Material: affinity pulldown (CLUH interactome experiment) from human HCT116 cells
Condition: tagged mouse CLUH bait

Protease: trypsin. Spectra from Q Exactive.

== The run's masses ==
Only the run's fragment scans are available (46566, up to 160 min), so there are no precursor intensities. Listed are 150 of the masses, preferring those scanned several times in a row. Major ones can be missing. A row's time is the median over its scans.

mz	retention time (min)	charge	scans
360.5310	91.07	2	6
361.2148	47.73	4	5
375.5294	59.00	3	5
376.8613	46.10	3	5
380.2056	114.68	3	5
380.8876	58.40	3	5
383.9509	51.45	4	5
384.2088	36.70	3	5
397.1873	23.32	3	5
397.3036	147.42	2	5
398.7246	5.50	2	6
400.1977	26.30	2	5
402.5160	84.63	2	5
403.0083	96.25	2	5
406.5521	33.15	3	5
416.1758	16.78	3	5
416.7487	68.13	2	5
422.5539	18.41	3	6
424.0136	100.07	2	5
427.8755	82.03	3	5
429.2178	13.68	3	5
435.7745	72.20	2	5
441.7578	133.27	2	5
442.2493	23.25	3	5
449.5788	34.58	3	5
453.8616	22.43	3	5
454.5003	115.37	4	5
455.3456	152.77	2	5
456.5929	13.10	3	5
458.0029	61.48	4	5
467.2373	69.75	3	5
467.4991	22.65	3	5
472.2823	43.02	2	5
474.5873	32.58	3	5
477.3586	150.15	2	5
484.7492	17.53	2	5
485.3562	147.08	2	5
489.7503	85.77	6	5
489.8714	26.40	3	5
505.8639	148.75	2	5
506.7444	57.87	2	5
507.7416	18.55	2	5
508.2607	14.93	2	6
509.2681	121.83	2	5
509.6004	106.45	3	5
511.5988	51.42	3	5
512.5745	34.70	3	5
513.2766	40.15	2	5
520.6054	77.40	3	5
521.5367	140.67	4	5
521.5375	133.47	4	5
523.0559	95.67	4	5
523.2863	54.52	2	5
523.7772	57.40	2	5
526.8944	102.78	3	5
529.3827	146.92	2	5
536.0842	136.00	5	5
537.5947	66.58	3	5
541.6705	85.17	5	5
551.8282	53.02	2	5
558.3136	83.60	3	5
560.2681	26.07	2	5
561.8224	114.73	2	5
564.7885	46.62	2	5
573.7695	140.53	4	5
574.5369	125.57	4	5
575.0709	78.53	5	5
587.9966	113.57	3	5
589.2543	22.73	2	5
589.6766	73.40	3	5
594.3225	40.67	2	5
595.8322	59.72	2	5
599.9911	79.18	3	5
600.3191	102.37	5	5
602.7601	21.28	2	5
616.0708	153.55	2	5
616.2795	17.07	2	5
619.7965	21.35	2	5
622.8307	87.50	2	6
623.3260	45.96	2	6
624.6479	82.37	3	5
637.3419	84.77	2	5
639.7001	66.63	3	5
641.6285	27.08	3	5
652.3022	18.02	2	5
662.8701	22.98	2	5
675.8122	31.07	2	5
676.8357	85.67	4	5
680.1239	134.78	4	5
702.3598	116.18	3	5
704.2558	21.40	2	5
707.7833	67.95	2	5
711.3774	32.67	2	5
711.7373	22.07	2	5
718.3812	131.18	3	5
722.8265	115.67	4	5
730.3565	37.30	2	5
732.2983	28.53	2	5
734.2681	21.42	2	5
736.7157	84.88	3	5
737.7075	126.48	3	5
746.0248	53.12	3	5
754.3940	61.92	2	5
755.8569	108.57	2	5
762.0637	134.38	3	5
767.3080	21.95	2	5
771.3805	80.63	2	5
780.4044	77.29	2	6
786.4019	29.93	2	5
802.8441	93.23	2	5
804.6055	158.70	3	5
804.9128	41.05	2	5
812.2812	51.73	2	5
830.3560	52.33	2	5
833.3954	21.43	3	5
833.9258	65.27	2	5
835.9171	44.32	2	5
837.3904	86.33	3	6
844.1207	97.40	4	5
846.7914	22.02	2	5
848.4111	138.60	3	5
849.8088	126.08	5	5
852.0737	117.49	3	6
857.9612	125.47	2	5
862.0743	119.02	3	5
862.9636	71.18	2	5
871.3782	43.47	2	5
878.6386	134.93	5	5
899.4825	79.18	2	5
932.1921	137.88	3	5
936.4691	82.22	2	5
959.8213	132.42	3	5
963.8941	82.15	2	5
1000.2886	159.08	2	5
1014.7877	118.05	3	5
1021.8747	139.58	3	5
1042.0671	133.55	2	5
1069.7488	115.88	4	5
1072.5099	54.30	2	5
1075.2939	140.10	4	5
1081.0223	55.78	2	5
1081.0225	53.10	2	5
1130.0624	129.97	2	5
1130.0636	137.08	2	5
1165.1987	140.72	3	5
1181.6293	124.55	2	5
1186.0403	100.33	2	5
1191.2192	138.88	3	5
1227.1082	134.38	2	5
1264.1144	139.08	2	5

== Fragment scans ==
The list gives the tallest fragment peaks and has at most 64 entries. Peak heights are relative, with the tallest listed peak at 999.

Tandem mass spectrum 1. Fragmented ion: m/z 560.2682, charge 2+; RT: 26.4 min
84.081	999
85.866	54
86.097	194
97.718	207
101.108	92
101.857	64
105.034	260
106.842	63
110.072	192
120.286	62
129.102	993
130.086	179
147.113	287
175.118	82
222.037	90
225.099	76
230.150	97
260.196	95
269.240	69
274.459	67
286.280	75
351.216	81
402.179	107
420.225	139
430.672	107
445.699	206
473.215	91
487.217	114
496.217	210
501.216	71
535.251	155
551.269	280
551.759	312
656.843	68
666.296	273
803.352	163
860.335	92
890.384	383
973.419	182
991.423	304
Proposed peptide: KTSHMDC[Carbamidomethyl]IK
Reliability: almost certain
Alternative assignments: nothing close
Source protein: Serotransferrin (TF, Q29443, Bos taurus), a common contaminant
Assigned peaks:
- immonium K-NH3, 84.08
- immonium L/I, 86.10
- a1, 101.11
- immonium H, 110.07
- y1-H2O, 129.10
- y1-NH3, 130.09
- y1, 147.11
- int. SH, 225.10
- b2, 230.15
- y2, 260.20
- y6++, 402.18
- y3, 420.23
- b7++, 430.67
- y7++, 445.70
- b8++, 487.22
- y8++, 496.22
- y4, 535.25
- precursor-H2O++, 551.27
- precursor-NH3++, 551.76
- y5, 666.30
- y6, 803.35
- b7, 860.34
- y7, 890.38
- b8, 973.42
- y8, 991.42

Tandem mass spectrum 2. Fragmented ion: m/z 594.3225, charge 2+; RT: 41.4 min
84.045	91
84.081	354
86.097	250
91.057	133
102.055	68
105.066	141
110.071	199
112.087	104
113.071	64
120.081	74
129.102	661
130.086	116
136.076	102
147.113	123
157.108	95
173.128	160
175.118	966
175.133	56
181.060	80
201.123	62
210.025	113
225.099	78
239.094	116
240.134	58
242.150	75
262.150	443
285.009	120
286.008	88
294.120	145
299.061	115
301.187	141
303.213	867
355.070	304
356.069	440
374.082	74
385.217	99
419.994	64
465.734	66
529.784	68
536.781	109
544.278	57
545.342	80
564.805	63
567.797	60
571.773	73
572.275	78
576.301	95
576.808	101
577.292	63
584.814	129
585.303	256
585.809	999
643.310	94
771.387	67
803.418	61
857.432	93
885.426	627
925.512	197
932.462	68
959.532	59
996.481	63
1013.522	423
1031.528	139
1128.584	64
Proposed peptide: RVEEELEKR
Reliability: almost certain
Alternative assignments: nothing close
Source protein: Arginine and glutamate-rich protein 1 (ARGLU1, Q9NWB6, Homo sapiens)
Assigned peaks:
- immonium E-H2O, 84.05
- immonium K-NH3, 84.08
- immonium L/I, 86.10
- immonium E, 102.06
- immonium R-NH3, 112.09
- y1-H2O, 157.11
- y1, 175.12
- y2, 303.21
- b3, 385.22
- y4, 545.34
- precursor-NH3++, 585.81
- b5, 643.31
- y6, 803.42
- a7, 857.43
- b7, 885.43
- y7, 932.46
- b8-NH3, 996.48
- b8, 1013.52
- y8, 1031.53

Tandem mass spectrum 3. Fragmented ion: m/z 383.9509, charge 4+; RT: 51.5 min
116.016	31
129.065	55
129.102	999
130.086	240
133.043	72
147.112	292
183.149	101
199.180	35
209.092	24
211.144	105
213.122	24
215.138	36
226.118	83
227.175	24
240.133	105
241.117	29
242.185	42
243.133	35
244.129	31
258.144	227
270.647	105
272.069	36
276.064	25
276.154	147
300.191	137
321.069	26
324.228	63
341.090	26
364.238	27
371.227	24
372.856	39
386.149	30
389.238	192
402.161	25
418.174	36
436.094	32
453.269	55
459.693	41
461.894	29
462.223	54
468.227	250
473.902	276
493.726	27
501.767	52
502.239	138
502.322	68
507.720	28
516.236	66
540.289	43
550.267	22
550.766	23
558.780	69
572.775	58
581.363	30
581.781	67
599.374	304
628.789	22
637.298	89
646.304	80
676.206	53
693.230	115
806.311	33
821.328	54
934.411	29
Proposed peptide: LKEC[Carbamidomethyl]C[Carbamidomethyl]DKPLLEK
Reliability: almost certain
Alternative assignments: nothing close
Source protein: Albumin (ALB, P02769, Bos taurus), a common contaminant
Assigned peaks:
- y1-H2O, 129.10
- y1-NH3, 130.09
- immonium C(cam), 133.04
- y1, 147.11
- int. PL-CO, 183.15
- int. LL-CO, 199.18
- int. PL, 211.14
- int. LE-CO, 215.14
- int. LL, 227.18
- b2, 242.19
- int. LE, 243.13
- int. DK, 244.13
- y2-H2O, 258.14
- int. C[Carbamidomethyl]D, 276.06
- y2, 276.15
- y5++, 300.19
- int. C[Carbamidomethyl]C[Carbamidomethyl], 321.07
- int. PLL, 324.23
- y6++, 364.24
- b3, 371.23
- y3, 389.24
- int. KEC[Carbamidomethyl], 418.17
- int. C[Carbamidomethyl]C[Carbamidomethyl]D, 436.09
- int. PLLE, 453.27
- y11+++, 473.90
- y8++, 501.77
- y4, 502.32
- b8-NH3++, 507.72
- b8++, 516.24
- b9++, 572.78
- y5-H2O, 581.36
- y9++, 581.78
- y5, 599.37
- y10-H2O++, 637.30
- y10++, 646.30
- b6, 806.31
- b7, 934.41

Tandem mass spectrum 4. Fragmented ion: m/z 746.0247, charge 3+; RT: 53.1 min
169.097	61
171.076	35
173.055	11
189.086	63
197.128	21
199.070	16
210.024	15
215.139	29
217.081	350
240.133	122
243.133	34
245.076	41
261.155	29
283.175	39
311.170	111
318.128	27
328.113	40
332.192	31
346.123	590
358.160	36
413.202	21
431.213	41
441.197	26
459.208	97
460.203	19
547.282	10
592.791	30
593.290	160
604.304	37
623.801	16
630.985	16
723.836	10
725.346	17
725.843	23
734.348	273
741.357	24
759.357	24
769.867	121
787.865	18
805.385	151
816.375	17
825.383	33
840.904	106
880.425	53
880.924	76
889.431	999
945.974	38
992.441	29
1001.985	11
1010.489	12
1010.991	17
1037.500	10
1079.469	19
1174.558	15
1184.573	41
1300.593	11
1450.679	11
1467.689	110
Proposed peptide: TDELPAAAPADSAREHGSQAGGK
Reliability: almost certain
Alternative assignments: nothing close
Source protein: Clustered mitochondria protein homolog (Cluh, A0A0R4J140, Mus musculus)
Assigned peaks:
- int. PA, 169.10
- a2, 189.09
- b2-H2O, 199.07
- int. EL-CO, 215.14
- b2, 217.08
- int. PAA, 240.13
- int. EL, 243.13
- int. DE, 245.08
- y3, 261.16
- int. PAAA, 311.17
- a3, 318.13
- b3-H2O, 328.11
- y4, 332.19
- b3, 346.12
- int. DEL, 358.16
- a4, 431.21
- b4-H2O, 441.20
- b4, 459.21
- y6, 547.28
- y12++, 592.79
- y7, 604.30
- y20+++, 630.99
- y15-H2O++, 725.35
- y15-H2O++ isotope, 725.84
- y15++, 734.35
- y8, 741.36
- y16++, 769.87
- y17++, 805.39
- y18++, 840.90
- y19-H2O++, 880.43
- y19-NH3++, 880.92
- y19++, 889.43
- y20++, 945.97
- y21-NH3++, 1001.99
- y21++, 1010.49
- y21++ isotope, 1010.99
- y12, 1184.57
- y15, 1467.69

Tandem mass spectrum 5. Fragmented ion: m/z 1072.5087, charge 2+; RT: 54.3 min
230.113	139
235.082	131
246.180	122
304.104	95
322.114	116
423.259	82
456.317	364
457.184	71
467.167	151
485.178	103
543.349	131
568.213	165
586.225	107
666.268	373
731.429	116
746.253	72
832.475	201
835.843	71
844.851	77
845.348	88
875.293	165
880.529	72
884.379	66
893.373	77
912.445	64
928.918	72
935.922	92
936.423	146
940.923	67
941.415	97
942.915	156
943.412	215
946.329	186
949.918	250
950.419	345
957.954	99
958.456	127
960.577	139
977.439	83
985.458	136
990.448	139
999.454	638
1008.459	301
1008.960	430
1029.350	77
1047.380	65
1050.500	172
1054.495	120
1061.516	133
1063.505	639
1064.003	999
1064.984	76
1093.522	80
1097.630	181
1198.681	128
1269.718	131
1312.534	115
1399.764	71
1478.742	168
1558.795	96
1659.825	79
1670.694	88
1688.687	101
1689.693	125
Proposed peptide: HN[Ammonia-loss]SYTC[Carbamidomethyl]EATHKTSTSPIVK
Reliability: more likely than not
Alternative assignments: nothing close
Source protein: IgE L chain kappa (A0A0D5ZY64, Mus musculus), if the peptide is right
Assigned peaks:
- b2, 235.08
- y2, 246.18
- b3-H2O, 304.10
- b3, 322.11
- y4, 456.32
- a4, 457.18
- b4-H2O, 467.17
- b4, 485.18
- y5, 543.35
- b5-H2O, 568.21
- b5, 586.23
- y7, 731.43
- b6, 746.25
- y8, 832.48
- b15-H2O++, 835.84
- b15++, 844.85
- b15++ isotope, 845.35
- b7, 875.29
- b16-H2O++, 884.38
- b16++, 893.37
- b17-H2O++, 940.92
- b17-NH3++, 941.42
- b8, 946.33
- b17++, 949.92
- b17++ isotope, 950.42
- y9, 960.58
- b18-H2O++, 990.45
- b18++, 999.45
- b9, 1047.38
- precursor-H2O++, 1063.51
- precursor-NH3++, 1064.00
- y10, 1097.63
- y11, 1198.68
- y12, 1269.72
- b11, 1312.53
- y14, 1558.80
- y15, 1659.83
- b15-H2O, 1670.69
- b15, 1688.69
- b15 isotope, 1689.69

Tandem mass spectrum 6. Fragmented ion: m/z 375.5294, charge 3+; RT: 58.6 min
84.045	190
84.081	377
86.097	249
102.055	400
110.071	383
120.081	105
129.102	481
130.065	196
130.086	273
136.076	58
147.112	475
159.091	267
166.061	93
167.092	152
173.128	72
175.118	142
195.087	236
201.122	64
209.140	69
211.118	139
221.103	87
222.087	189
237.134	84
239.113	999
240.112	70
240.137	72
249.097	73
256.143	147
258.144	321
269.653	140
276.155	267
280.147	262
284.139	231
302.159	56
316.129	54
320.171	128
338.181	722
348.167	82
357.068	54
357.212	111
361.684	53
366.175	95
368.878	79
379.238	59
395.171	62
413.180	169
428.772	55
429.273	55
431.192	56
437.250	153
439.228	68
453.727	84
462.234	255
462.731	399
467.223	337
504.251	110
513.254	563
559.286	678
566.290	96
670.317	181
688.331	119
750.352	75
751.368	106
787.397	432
Proposed peptide: VTHVEPWEK
Reliability: almost certain
Alternative assignments: nothing close
Source protein: Pre-mRNA-splicing factor 38B (PRPF38B, Q5VTL8, Homo sapiens)
Assigned peaks:
- immonium E-H2O, 84.05
- immonium K-NH3, 84.08
- immonium E, 102.06
- immonium H, 110.07
- y1-H2O, 129.10
- y1-NH3, 130.09
- y1, 147.11
- immonium W, 159.09
- a2, 173.13
- b2, 201.12
- int. HV-CO, 209.14
- int. TH-CO, 211.12
- int. TH-H2O, 221.10
- int. HV, 237.13
- int. TH, 239.11
- int. PW-CO, 256.14
- y2-H2O, 258.14
- y2, 276.16
- y4++, 280.15
- int. PW, 284.14
- int. WE, 316.13
- b3-H2O, 320.17
- b3, 338.18
- int. HVE-H2O, 348.17
- int. HVE, 366.18
- int. EPW-H2O, 395.17
- int. EPW, 413.18
- b4, 437.25
- y7-H2O++, 453.73
- y3, 462.23
- y7++, 462.73
- int. THVE, 467.22
- y8-H2O++, 504.25
- y8++, 513.25
- y4, 559.29
- b5, 566.29
- y5-H2O, 670.32
- y5, 688.33
- y6, 787.40

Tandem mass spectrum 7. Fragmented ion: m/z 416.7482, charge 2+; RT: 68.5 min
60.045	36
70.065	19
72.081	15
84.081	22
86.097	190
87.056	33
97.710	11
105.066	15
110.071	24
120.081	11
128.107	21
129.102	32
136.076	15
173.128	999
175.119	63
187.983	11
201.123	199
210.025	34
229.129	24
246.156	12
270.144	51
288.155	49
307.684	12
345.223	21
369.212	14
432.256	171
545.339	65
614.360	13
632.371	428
Proposed peptide: SISISVAR
Reliability: almost certain
Alternative assignments: nothing close
Source protein: Keratin, type II cytoskeletal 1 (KRT1, P04264, Homo sapiens) (or a close relative), a common contaminant
Assigned peaks:
- a1, 60.05
- immonium V, 72.08
- immonium L/I, 86.10
- a2, 173.13
- y1, 175.12
- b2, 201.12
- y2-NH3, 229.13
- y2, 246.16
- b3-H2O, 270.14
- b3, 288.16
- y6-H2O++, 307.68
- y3, 345.22
- y4, 432.26
- y5, 545.34
- y6-H2O, 614.36
- y6, 632.37

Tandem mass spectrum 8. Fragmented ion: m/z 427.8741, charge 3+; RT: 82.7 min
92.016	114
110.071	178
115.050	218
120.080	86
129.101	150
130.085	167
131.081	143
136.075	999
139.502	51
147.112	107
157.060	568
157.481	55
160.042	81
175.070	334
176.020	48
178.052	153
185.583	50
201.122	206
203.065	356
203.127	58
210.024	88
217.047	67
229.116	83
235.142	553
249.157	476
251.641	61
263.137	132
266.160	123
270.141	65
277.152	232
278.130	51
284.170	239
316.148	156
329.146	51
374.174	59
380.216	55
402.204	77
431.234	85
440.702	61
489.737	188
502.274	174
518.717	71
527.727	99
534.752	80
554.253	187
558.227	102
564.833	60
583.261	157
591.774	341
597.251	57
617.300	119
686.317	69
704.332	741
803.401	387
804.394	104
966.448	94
Proposed peptide: SDLYVSDAFHK
Reliability: almost certain
Alternative assignments: nothing close
Source protein: Antithrombin-III (SERPINC1, P41361, Bos taurus), a common contaminant
Assigned peaks:
- immonium H, 110.07
- immonium F, 120.08
- y1-H2O, 129.10
- y1-NH3, 130.09
- immonium Y, 136.08
- y1, 147.11
- a2, 175.07
- int. DL-CO, 201.12
- b2, 203.07
- int. DL, 229.12
- int. YV-CO, 235.14
- int. LY-CO, 249.16
- y4++, 251.64
- int. YV, 263.14
- y2-H2O, 266.16
- int. LY, 277.15
- y2, 284.17
- b3, 316.15
- y7++, 402.20
- y3, 431.23
- y4, 502.27
- y5, 617.30
- y6-H2O, 686.32
- y6, 704.33
- y7, 803.40

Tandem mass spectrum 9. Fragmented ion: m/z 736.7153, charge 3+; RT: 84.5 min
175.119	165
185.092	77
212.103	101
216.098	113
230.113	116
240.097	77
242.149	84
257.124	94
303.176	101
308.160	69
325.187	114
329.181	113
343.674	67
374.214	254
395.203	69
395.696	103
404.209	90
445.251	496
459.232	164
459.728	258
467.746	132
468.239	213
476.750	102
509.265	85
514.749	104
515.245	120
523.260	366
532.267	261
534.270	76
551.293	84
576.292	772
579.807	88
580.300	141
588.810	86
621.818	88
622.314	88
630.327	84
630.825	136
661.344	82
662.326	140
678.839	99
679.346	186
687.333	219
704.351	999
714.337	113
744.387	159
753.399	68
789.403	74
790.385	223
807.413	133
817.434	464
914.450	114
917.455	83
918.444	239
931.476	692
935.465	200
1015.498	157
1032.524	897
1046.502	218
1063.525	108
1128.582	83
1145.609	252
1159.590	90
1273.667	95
Proposed peptide: QTIAHQQQQLTNLQMAAQR
Reliability: almost certain
Alternative assignments: nothing close
Source protein: a variant or close relative of Poly(U)-binding-splicing factor PUF60 (PUF60, Q9UHX1, Homo sapiens)
Assigned peaks:
- y1, 175.12
- b2-H2O, 212.10
- int. TN, 216.10
- b2, 230.11
- int. QL, 242.15
- int. QQ, 257.12
- y2, 303.18
- b3-H2O, 325.19
- int. LTN, 329.18
- y3, 374.21
- b7-H2O++, 395.20
- b7-NH3++, 395.70
- b7++, 404.21
- y4, 445.25
- b8-H2O++, 459.23
- b8-NH3++, 459.73
- b8++, 468.24
- b9-H2O++, 523.26
- b9++, 532.27
- b5-NH3, 534.27
- b5, 551.29
- y5, 576.29
- b10-H2O++, 579.81
- b10-NH3++, 580.30
- b10++, 588.81
- b11-H2O++, 630.33
- b11-NH3++, 630.83
- b6-H2O, 661.34
- b6-NH3, 662.33
- b6, 679.35
- y6, 704.35
- b13-NH3++, 744.39
- b7-H2O, 789.40
- b7-NH3, 790.39
- b7, 807.41
- y7, 817.43
- y8-NH3, 914.45
- b8-H2O, 917.46
- b8-NH3, 918.44
- y8, 931.48
- b8, 935.47
- y9-NH3, 1015.50
- y9, 1032.52
- b9-NH3, 1046.50
- b9, 1063.53
- y10-NH3, 1128.58
- y10, 1145.61
- b10-NH3, 1159.59
- y11, 1273.67

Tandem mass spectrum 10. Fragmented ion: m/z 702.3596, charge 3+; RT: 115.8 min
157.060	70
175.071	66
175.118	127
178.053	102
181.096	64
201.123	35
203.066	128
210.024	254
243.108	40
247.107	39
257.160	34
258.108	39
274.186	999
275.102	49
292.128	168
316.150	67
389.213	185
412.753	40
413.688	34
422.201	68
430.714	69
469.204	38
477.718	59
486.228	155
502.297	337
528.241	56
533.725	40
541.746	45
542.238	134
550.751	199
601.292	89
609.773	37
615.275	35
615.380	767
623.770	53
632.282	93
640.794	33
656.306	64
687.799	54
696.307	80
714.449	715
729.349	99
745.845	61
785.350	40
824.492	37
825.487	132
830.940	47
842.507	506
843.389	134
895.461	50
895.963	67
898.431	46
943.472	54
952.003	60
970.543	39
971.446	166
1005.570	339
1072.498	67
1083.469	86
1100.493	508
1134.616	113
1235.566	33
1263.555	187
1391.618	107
Proposed peptide: SDLERQNQEYQVLLDVR
Reliability: almost certain
Alternative assignments: nothing close
Source protein: Keratin, type I cuticular Ha1 (KRT31, Q15323, Homo sapiens) (or a close relative), a common contaminant
Assigned peaks:
- a2, 175.07
- y1, 175.12
- b2, 203.07
- int. QN, 243.11
- y2-NH3, 257.16
- int. QE, 258.11
- y2, 274.19
- int. YQ, 292.13
- b3, 316.15
- y3, 389.21
- y7-H2O++, 412.75
- b7-NH3++, 413.69
- b7++, 422.20
- b8-NH3++, 477.72
- b8++, 486.23
- y4, 502.30
- b9-H2O++, 541.75
- b9-NH3++, 542.24
- b9++, 550.75
- b5, 601.29
- y5, 615.38
- b10-NH3++, 623.77
- b10++, 632.28
- b11-NH3++, 687.80
- b11++, 696.31
- y6, 714.45
- b6, 729.35
- b12++, 745.85
- y7-H2O, 824.49
- y7-NH3, 825.49
- y13++, 830.94
- y7, 842.51
- b7, 843.39
- y14++, 895.46
- y14++ isotope, 895.96
- y15++, 952.00
- b8, 971.45
- y8, 1005.57
- a9, 1072.50
- b9-NH3, 1083.47
- b9, 1100.49
- y9, 1134.62
- a10, 1235.57
- b10, 1263.56
- b11, 1391.62

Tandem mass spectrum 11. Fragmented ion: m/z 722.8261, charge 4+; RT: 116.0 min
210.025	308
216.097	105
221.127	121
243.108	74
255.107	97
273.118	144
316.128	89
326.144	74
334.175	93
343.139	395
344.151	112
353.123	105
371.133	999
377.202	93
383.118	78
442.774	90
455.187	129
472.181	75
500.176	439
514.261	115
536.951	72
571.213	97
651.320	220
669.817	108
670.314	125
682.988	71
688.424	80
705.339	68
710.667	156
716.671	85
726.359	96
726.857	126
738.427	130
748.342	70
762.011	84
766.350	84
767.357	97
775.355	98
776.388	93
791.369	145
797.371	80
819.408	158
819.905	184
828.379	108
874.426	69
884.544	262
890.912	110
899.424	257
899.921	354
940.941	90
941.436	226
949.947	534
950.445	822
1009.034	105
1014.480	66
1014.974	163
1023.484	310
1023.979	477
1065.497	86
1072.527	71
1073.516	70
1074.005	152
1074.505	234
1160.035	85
Proposed peptide: SN[Ammonia-loss]WEAGNTFTC[Carbamidomethyl]SVLHEGLHNHHTEK
Reliability: more likely than not
Alternative assignments: nothing close
Source protein: Ig gamma-1 chain C region secreted form (Ighg1, P01868, Mus musculus), if the peptide is right
Assigned peaks:
- int. NT, 216.10
- int. AGN, 243.11
- int. GNT-H2O, 255.11
- int. GNT, 273.12
- int. WE, 316.13
- a3, 343.14
- b3-H2O, 353.12
- b3, 371.13
- y3, 377.20
- a4, 472.18
- b4, 500.18
- y4, 514.26
- b5, 571.21
- y5, 651.32
- y11++, 669.82
- y11++ isotope, 670.31
- y12++, 726.36
- y12++ isotope, 726.86
- y6-NH3, 748.34
- y14++, 819.41
- y14++ isotope, 819.91
- y15-NH3++, 890.91
- y15++, 899.42
- y15++ isotope, 899.92
- y16-H2O++, 940.94
- y16-NH3++, 941.44
- y16++, 949.95
- y16++ isotope, 950.45
- y17-H2O++, 1014.48
- y17-NH3++, 1014.97
- y17++, 1023.48
- y17++ isotope, 1023.98
- y18-NH3++, 1065.50
- y9, 1072.53
- y18++, 1074.01
- y18++ isotope, 1074.51

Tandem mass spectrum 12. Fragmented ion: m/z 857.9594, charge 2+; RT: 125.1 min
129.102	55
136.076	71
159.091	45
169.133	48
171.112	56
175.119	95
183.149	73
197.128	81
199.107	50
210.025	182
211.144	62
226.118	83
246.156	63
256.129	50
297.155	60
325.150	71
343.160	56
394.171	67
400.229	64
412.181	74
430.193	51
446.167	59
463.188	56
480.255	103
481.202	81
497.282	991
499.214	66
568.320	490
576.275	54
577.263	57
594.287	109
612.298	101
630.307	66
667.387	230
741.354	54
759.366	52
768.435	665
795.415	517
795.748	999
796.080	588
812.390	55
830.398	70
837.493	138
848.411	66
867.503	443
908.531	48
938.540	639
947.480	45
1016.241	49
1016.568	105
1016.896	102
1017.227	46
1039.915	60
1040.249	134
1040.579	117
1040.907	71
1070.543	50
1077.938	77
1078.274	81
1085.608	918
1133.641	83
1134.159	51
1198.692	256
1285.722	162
Proposed peptide: SSGPTSLFAVTVAPPGAR
Reliability: almost certain
Alternative assignments: nothing close
Source protein: Heterogeneous nuclear ribonucleoprotein U (HNRNPU, Q00839, Homo sapiens)
Assigned peaks:
- int. AV, 171.11
- y1, 175.12
- int. PT, 199.11
- int. PGA, 226.12
- y2, 246.16
- int. GPT, 256.13
- int. SGPT, 343.16
- y4, 400.23
- b5-H2O, 412.18
- b5, 430.19
- y5-NH3, 480.26
- y5, 497.28
- b6-H2O, 499.21
- y6, 568.32
- b7-H2O, 612.30
- b7, 630.31
- y7, 667.39
- b8-H2O, 759.37
- y8, 768.44
- b9-H2O, 830.40
- b9, 848.41
- y9, 867.50
- y10, 938.54
- b10, 947.48
- y11, 1085.61
- y12, 1198.69
- y13, 1285.72

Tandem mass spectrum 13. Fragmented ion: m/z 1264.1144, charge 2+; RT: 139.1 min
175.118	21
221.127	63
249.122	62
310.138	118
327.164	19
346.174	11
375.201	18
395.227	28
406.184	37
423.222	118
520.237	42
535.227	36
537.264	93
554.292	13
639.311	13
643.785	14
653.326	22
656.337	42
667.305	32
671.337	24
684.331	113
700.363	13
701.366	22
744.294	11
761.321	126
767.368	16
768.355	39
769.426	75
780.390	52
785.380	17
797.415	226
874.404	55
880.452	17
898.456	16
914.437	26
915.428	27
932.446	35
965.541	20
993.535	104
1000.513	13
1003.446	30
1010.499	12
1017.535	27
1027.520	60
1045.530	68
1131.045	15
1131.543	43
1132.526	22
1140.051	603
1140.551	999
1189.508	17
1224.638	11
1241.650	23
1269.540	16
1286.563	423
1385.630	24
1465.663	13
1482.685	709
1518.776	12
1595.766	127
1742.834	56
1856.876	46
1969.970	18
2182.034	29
Proposed peptide: TFPPDLNFLPVPGEELPEEC[Carbamidomethyl]AR
Reliability: almost certain
Alternative assignments: nothing close
Source protein: Clustered mitochondria protein homolog (CLUH, O75153, Homo sapiens)
Assigned peaks:
- y1, 175.12
- a2, 221.13
- b2, 249.12
- int. PPD, 310.14
- b3, 346.17
- int. LNF, 375.20
- y3, 406.18
- int. PPDL, 423.22
- y4, 535.23
- int. PPDLN, 537.26
- y11++, 643.79
- b6-H2O, 653.33
- b6, 671.34
- int. PPDLNF, 684.33
- int. PDLNFL, 700.36
- y6-NH3, 744.29
- y6, 761.32
- b7-H2O, 767.37
- b7-NH3, 768.36
- b7, 785.38
- y7, 874.40
- b8-H2O, 914.44
- b8-NH3, 915.43
- b8, 932.45
- y8, 1003.45
- a9, 1017.54
- b9-H2O, 1027.52
- b9, 1045.53
- y20-H2O++, 1131.05
- y20-NH3++, 1131.54
- y20++, 1140.05
- y20++ isotope, 1140.55
- y10, 1189.51
- b11, 1241.65
- y11-NH3, 1269.54
- y11, 1286.56
- y12, 1385.63
- y13-NH3, 1465.66
- y13, 1482.69
- y14, 1595.77
- y15, 1742.83
- y16, 1856.88
- y17, 1969.97
- y19, 2182.03

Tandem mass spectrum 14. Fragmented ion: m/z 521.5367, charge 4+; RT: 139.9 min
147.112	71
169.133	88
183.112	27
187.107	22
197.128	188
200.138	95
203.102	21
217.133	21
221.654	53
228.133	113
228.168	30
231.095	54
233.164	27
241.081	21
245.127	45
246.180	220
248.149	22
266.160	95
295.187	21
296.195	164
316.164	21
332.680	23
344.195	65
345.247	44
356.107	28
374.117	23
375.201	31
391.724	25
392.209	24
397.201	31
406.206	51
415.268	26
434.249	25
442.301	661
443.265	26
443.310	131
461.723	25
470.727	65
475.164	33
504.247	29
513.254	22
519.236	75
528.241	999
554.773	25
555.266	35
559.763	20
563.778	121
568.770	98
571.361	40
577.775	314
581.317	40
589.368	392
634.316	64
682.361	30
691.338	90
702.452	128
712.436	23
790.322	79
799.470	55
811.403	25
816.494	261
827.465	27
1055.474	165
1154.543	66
Proposed peptide: HKPAFTEEDVLNIFPVVK
Reliability: almost certain
Alternative assignments: nothing close
Source protein: Clustered mitochondria protein homolog (Cluh, Q5SW19, Mus musculus)
Assigned peaks:
- y1, 147.11
- int. PV-CO, 169.13
- int. PV, 197.13
- int. LN-CO, 200.14
- int. TE-CO, 203.10
- int. FP-CO, 217.13
- y4++, 221.65
- int. LN, 228.13
- y2-H2O, 228.17
- int. TE, 231.10
- int. FP, 245.13
- y2, 246.18
- b2-H2O, 248.15
- b2, 266.16
- y5++, 295.19
- int. PVV, 296.20
- int. PAF, 316.16
- b6-H2O++, 332.68
- int. FPV, 344.20
- y3, 345.25
- int. EED-H2O, 356.11
- int. EED, 374.12
- int. NIF, 375.20
- b7-H2O++, 397.20
- b7++, 406.21
- b4, 434.25
- y4, 442.30
- int. FPVV, 443.27
- b8-H2O++, 461.72
- b8++, 470.73
- int. TEED, 475.16
- b9-H2O++, 519.24
- b9++, 528.24
- b10-H2O++, 568.77
- b10++, 577.78
- b5, 581.32
- y5, 589.37
- b11++, 634.32
- b6, 682.36
- b12++, 691.34
- y6, 702.45
- y7-NH3, 799.47
- b7, 811.40
- y7, 816.49
- b9, 1055.47
- b10, 1154.54

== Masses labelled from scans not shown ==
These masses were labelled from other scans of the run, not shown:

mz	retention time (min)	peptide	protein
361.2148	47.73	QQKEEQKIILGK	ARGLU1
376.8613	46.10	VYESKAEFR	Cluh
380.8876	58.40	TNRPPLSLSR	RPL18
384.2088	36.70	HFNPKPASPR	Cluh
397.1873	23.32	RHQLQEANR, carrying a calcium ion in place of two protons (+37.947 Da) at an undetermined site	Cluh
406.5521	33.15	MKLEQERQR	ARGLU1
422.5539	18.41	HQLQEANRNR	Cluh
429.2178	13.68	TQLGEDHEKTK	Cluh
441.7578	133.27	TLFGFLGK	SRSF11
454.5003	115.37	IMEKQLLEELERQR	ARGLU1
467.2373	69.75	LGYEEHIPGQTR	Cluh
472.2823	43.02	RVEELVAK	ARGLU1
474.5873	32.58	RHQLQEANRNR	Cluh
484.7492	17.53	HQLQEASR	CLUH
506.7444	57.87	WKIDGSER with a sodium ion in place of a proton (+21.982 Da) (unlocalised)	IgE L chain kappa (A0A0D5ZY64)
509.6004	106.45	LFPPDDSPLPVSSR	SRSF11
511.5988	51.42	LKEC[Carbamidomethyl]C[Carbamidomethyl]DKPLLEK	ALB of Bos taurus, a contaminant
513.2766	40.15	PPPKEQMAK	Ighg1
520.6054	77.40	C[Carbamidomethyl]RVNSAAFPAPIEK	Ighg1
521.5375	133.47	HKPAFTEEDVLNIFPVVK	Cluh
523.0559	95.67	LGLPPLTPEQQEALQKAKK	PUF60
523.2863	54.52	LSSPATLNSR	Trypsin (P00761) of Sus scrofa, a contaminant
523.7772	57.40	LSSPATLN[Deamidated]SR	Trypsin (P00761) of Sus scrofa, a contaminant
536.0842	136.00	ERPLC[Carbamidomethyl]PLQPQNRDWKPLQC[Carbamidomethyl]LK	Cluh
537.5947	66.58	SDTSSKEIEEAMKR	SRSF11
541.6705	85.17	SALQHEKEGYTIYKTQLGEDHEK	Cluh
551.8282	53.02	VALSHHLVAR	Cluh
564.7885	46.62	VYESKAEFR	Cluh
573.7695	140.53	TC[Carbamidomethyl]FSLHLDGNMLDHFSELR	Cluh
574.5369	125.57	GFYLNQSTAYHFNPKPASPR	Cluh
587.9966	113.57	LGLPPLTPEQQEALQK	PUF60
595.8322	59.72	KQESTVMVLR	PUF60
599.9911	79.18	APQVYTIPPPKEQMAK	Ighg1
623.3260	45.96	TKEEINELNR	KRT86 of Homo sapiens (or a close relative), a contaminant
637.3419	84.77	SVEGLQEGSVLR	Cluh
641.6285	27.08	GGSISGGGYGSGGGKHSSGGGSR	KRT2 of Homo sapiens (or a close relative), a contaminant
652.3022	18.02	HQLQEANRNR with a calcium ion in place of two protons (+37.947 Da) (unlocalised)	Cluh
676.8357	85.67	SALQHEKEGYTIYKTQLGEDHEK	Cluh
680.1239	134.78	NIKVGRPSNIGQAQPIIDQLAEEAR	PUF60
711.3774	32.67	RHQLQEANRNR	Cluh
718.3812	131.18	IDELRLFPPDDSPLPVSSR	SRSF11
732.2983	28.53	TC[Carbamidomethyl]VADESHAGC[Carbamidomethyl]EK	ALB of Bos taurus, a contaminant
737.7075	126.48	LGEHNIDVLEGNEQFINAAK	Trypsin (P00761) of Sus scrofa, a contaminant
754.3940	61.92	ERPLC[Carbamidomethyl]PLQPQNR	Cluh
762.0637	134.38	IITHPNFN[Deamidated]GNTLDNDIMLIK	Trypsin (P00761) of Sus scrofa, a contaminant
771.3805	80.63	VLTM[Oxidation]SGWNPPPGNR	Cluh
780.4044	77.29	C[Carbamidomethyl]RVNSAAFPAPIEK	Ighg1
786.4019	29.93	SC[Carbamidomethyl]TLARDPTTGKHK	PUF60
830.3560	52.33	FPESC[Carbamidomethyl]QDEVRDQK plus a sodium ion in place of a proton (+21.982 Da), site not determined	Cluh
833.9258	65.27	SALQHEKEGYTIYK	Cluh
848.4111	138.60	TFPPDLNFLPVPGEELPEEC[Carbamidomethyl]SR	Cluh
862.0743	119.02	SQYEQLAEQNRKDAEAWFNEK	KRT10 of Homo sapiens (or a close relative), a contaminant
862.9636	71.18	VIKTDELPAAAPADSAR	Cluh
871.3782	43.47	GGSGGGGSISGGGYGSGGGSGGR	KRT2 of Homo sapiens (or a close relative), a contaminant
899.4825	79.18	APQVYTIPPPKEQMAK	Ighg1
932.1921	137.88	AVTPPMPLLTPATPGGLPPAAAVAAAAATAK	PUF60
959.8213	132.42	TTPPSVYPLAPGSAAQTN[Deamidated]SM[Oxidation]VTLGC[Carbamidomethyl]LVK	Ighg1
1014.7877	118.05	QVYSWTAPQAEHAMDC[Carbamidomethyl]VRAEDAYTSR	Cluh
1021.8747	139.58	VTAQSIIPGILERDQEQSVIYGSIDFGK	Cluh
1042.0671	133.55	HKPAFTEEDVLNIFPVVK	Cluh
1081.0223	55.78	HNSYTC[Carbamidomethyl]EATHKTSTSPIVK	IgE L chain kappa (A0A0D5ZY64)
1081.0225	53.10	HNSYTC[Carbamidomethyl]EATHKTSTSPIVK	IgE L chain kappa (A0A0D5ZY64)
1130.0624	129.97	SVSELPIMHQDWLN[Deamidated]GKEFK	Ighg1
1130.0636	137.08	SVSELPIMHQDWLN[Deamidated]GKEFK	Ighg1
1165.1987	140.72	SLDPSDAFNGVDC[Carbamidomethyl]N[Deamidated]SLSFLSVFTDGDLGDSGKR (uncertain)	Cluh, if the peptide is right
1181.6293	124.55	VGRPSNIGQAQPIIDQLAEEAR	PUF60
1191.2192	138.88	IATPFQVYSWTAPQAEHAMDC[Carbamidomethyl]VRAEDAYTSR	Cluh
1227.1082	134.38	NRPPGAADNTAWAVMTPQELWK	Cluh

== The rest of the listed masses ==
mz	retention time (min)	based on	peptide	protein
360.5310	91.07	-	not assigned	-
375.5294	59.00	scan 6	VTHVEPWEK	PRPF38B
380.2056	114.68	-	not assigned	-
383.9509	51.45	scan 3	LKEC[Carbamidomethyl]C[Carbamidomethyl]DKPLLEK	ALB of Bos taurus, a contaminant
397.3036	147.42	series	probably an ethoxylated polymer, one of a series 44.026 Da apart in neutral mass	-
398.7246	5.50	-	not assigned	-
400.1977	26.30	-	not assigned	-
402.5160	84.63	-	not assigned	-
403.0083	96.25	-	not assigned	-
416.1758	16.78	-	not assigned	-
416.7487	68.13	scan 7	SISISVAR	KRT1 of Homo sapiens (or a close relative), a contaminant
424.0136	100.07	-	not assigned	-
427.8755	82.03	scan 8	SDLYVSDAFHK	SERPINC1 of Bos taurus, a contaminant
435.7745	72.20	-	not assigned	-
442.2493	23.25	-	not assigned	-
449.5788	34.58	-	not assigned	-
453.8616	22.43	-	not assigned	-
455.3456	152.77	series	probably an ethoxylated polymer, one of a series 44.026 Da apart in neutral mass	-
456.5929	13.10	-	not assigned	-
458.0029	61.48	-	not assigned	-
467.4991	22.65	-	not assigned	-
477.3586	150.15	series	probably an ethoxylated polymer, one of a series 44.026 Da apart in neutral mass	-
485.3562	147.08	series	probably an ethoxylated polymer, one of a series 44.026 Da apart in neutral mass	-
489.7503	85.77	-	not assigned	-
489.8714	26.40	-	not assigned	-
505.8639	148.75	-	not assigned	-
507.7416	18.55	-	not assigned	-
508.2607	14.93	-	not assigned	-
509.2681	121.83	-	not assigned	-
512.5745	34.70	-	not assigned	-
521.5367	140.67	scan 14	HKPAFTEEDVLNIFPVVK	Cluh
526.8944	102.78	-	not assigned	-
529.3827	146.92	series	probably an ethoxylated polymer, one of a series 44.026 Da apart in neutral mass	-
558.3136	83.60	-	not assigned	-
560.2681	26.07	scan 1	KTSHMDC[Carbamidomethyl]IK	TF of Bos taurus, a contaminant
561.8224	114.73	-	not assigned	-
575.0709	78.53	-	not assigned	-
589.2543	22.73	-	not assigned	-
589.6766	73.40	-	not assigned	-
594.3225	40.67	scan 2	RVEEELEKR	ARGLU1
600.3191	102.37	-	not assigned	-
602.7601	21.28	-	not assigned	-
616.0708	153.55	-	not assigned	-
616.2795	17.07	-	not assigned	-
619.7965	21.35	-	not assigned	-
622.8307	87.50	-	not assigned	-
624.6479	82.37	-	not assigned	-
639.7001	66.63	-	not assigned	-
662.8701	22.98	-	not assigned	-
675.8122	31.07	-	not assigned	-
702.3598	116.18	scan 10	SDLERQNQEYQVLLDVR	KRT31 of Homo sapiens (or a close relative), a contaminant
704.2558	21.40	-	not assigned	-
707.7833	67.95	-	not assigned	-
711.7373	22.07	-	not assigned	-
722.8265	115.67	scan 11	SN[Ammonia-loss]WEAGNTFTC[Carbamidomethyl]SVLHEGLHNHHTEK (uncertain)	Ighg1, if the peptide is right
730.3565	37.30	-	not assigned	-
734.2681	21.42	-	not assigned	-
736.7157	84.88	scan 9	QTIAHQQQQLTNLQMAAQR	a variant or close relative of PUF60
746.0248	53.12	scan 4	TDELPAAAPADSAREHGSQAGGK	Cluh
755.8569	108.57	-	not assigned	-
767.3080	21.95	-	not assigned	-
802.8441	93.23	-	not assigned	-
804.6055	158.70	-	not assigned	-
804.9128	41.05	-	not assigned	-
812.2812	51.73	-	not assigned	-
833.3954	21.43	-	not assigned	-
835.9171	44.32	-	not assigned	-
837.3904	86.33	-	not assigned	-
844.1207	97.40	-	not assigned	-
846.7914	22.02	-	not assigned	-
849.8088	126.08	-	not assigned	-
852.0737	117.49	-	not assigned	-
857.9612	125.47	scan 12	SSGPTSLFAVTVAPPGAR	HNRNPU
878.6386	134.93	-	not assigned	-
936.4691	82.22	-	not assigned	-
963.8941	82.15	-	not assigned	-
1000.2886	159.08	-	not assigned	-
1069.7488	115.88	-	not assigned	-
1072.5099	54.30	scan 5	HN[Ammonia-loss]SYTC[Carbamidomethyl]EATHKTSTSPIVK (uncertain)	IgE L chain kappa (A0A0D5ZY64), if the peptide is right
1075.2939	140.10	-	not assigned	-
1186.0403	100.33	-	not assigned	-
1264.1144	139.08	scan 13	TFPPDLNFLPVPGEELPEEC[Carbamidomethyl]AR	CLUH

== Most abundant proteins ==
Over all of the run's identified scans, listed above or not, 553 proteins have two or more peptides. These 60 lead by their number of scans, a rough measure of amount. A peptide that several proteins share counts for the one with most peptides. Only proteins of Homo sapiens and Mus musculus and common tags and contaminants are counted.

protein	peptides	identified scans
Clustered mitochondria protein homolog (Cluh, Q5SW19, Mus musculus)	239	2669
Ig gamma-1 chain C region secreted form (Ighg1, P01868, Mus musculus)	86	1369
IgE L chain kappa (A0A0D5ZY64, Mus musculus)	73	690
Poly(U)-binding-splicing factor PUF60 (PUF60, Q9UHX1, Homo sapiens)	75	520
Albumin (ALB, P02769, Bos taurus), a common contaminant	77	419
Keratin, type II cuticular Hb6 (KRT86, O43790, Homo sapiens), a common contaminant	70	356
Clustered mitochondria protein homolog (CLUH, O75153, Homo sapiens)	31	250
Sperm-associated antigen 5 (SPAG5, Q96R06, Homo sapiens)	78	240
Serine/arginine-rich splicing factor 11 (SRSF11, Q05519, Homo sapiens)	26	218
Keratin, type II cytoskeletal 1 (KRT1, P04264, Homo sapiens), a common contaminant	68	217
IgM heavy chain variable region (K7TRR2, Mus musculus)	14	194
Serine/arginine repetitive matrix protein 2 (SRRM2, Q9UQ35, Homo sapiens)	70	180
Arginine and glutamate-rich protein 1 (ARGLU1, Q9NWB6, Homo sapiens)	34	180
Probable ATP-dependent RNA helicase DDX46 (DDX46, Q7L014, Homo sapiens)	61	166
Heat shock cognate 71 kDa protein (HSPA8, P11142, Homo sapiens)	43	156
Keratin, type I cuticular Ha1 (KRT31, Q15323, Homo sapiens), a common contaminant	41	143
Alpha-2-HS-glycoprotein (AHSG, P12763, Bos taurus), a common contaminant	24	143
RNA-binding protein 39 (RBM39, Q14498, Homo sapiens)	36	135
Keratin, type I cytoskeletal 10 (KRT10, P13645, Homo sapiens), a common contaminant	46	127
Trypsin (P00761, Sus scrofa), a common contaminant	18	127
Keratin, type I cytoskeletal 9 (KRT9, P35527, Homo sapiens), a common contaminant	37	119
E3 ubiquitin-protein ligase RBBP6 (RBBP6, Q7Z6E9, Homo sapiens)	45	115
RNA-binding protein 25 (RBM25, P49756, Homo sapiens)	34	104
Actin, cytoplasmic 2 (ACTG1, P63261, Homo sapiens)	26	102
Keratin, type II cytoskeletal 2 epidermal (KRT2, P35908, Homo sapiens), a common contaminant	35	97
Probable ATP-dependent RNA helicase DDX41 (DDX41, Q9UJV9, Homo sapiens)	40	96
Clustered mitochondria protein homolog (Cluh, A0A0R4J140, Mus musculus)	14	93
Keratin, type II cuticular Hb5 (KRT85, P78386, Homo sapiens), a common contaminant	35	91
Igh protein (Igh, Q99LC4, Mus musculus) (or a close relative)	3	89
Heterogeneous nuclear ribonucleoproteins A2/B1 (HNRNPA2B1, P22626, Homo sapiens)	23	87
Pre-mRNA-processing factor 40 homolog A (PRPF40A, O75400, Homo sapiens)	31	85
Putative RNA-binding protein Luc7-like 2 (LUC7L2, Q9Y383, Homo sapiens)	28	79
Serotransferrin (TF, Q29443, Bos taurus), a common contaminant	38	78
Endoplasmic reticulum chaperone BiP (HSPA5, P11021, Homo sapiens)	33	78
Small kinetochore-associated protein (KNSTRN, Q9Y448, Homo sapiens)	22	78
Isoform 2 of Splicing regulatory glutamine/lysine-rich protein 1 (SREK1, Q8WXA9-2, Homo sapiens)	25	77
ADP-ribosylation factor-like protein 6-interacting protein 4 (ARL6IP4, Q66PJ3, Homo sapiens)	20	75
Luc7-like protein 3 (LUC7L3, O95232, Homo sapiens)	25	74
X-ray repair cross-complementing protein 6 (XRCC6, P12956, Homo sapiens)	27	66
Polyadenylate-binding protein 1 (PABPC1, P11940, Homo sapiens)	27	63
X-ray repair cross-complementing protein 5 (XRCC5, P13010, Homo sapiens)	26	63
Splicing factor 3B subunit 1 (SF3B1, O75533, Homo sapiens)	34	60
Heat shock protein HSP 90-beta (HSP90AB1, P08238, Homo sapiens)	30	58
Serine/threonine-protein kinase PRP4 homolog (PRP4K, Q13523, Homo sapiens)	25	58
Heterogeneous nuclear ribonucleoprotein A1 (HNRNPA1, P09651, Homo sapiens)	16	58
G patch domain-containing protein 1 (GPATCH1, Q9BRR8, Homo sapiens)	32	56
Keratin, type I cuticular Ha4 (KRT34, O76011, Homo sapiens), a common contaminant	21	56
ATP-dependent RNA helicase DHX15 (DHX15, O43143, Homo sapiens)	28	55
Hornerin (HRNR, Q86YZ3, Homo sapiens), a common contaminant	11	55
Ubiquitin-ribosomal protein eL40 fusion protein (UBA52, P62987, Homo sapiens)	7	55
Tuftelin-interacting protein 11 (TFIP11, Q9UBB9, Homo sapiens)	28	51
U2 snRNP-associated SURP motif-containing protein (U2SURP, O15042, Homo sapiens)	24	51
Splicing factor 3B subunit 2 (SF3B2, Q13435, Homo sapiens)	24	50
Heat shock 70 kDa protein 1A (HSPA1A, P0DMV8, Homo sapiens)	22	47
RNA-binding protein RO60 (RO60, P10155, Homo sapiens)	24	46
Lupus La protein (SSB, P05455, Homo sapiens)	22	46
Splicing factor 3B subunit 3 (SF3B3, Q15393, Homo sapiens)	21	46
Calcium homeostasis endoplasmic reticulum protein (CHERP, Q8IWX8, Homo sapiens)	22	44
Keratin, type II cytoskeletal 8 (KRT8, P05787, Homo sapiens)	23	42
Stress-70 protein, mitochondrial (HSPA9, P38646, Homo sapiens)	22	42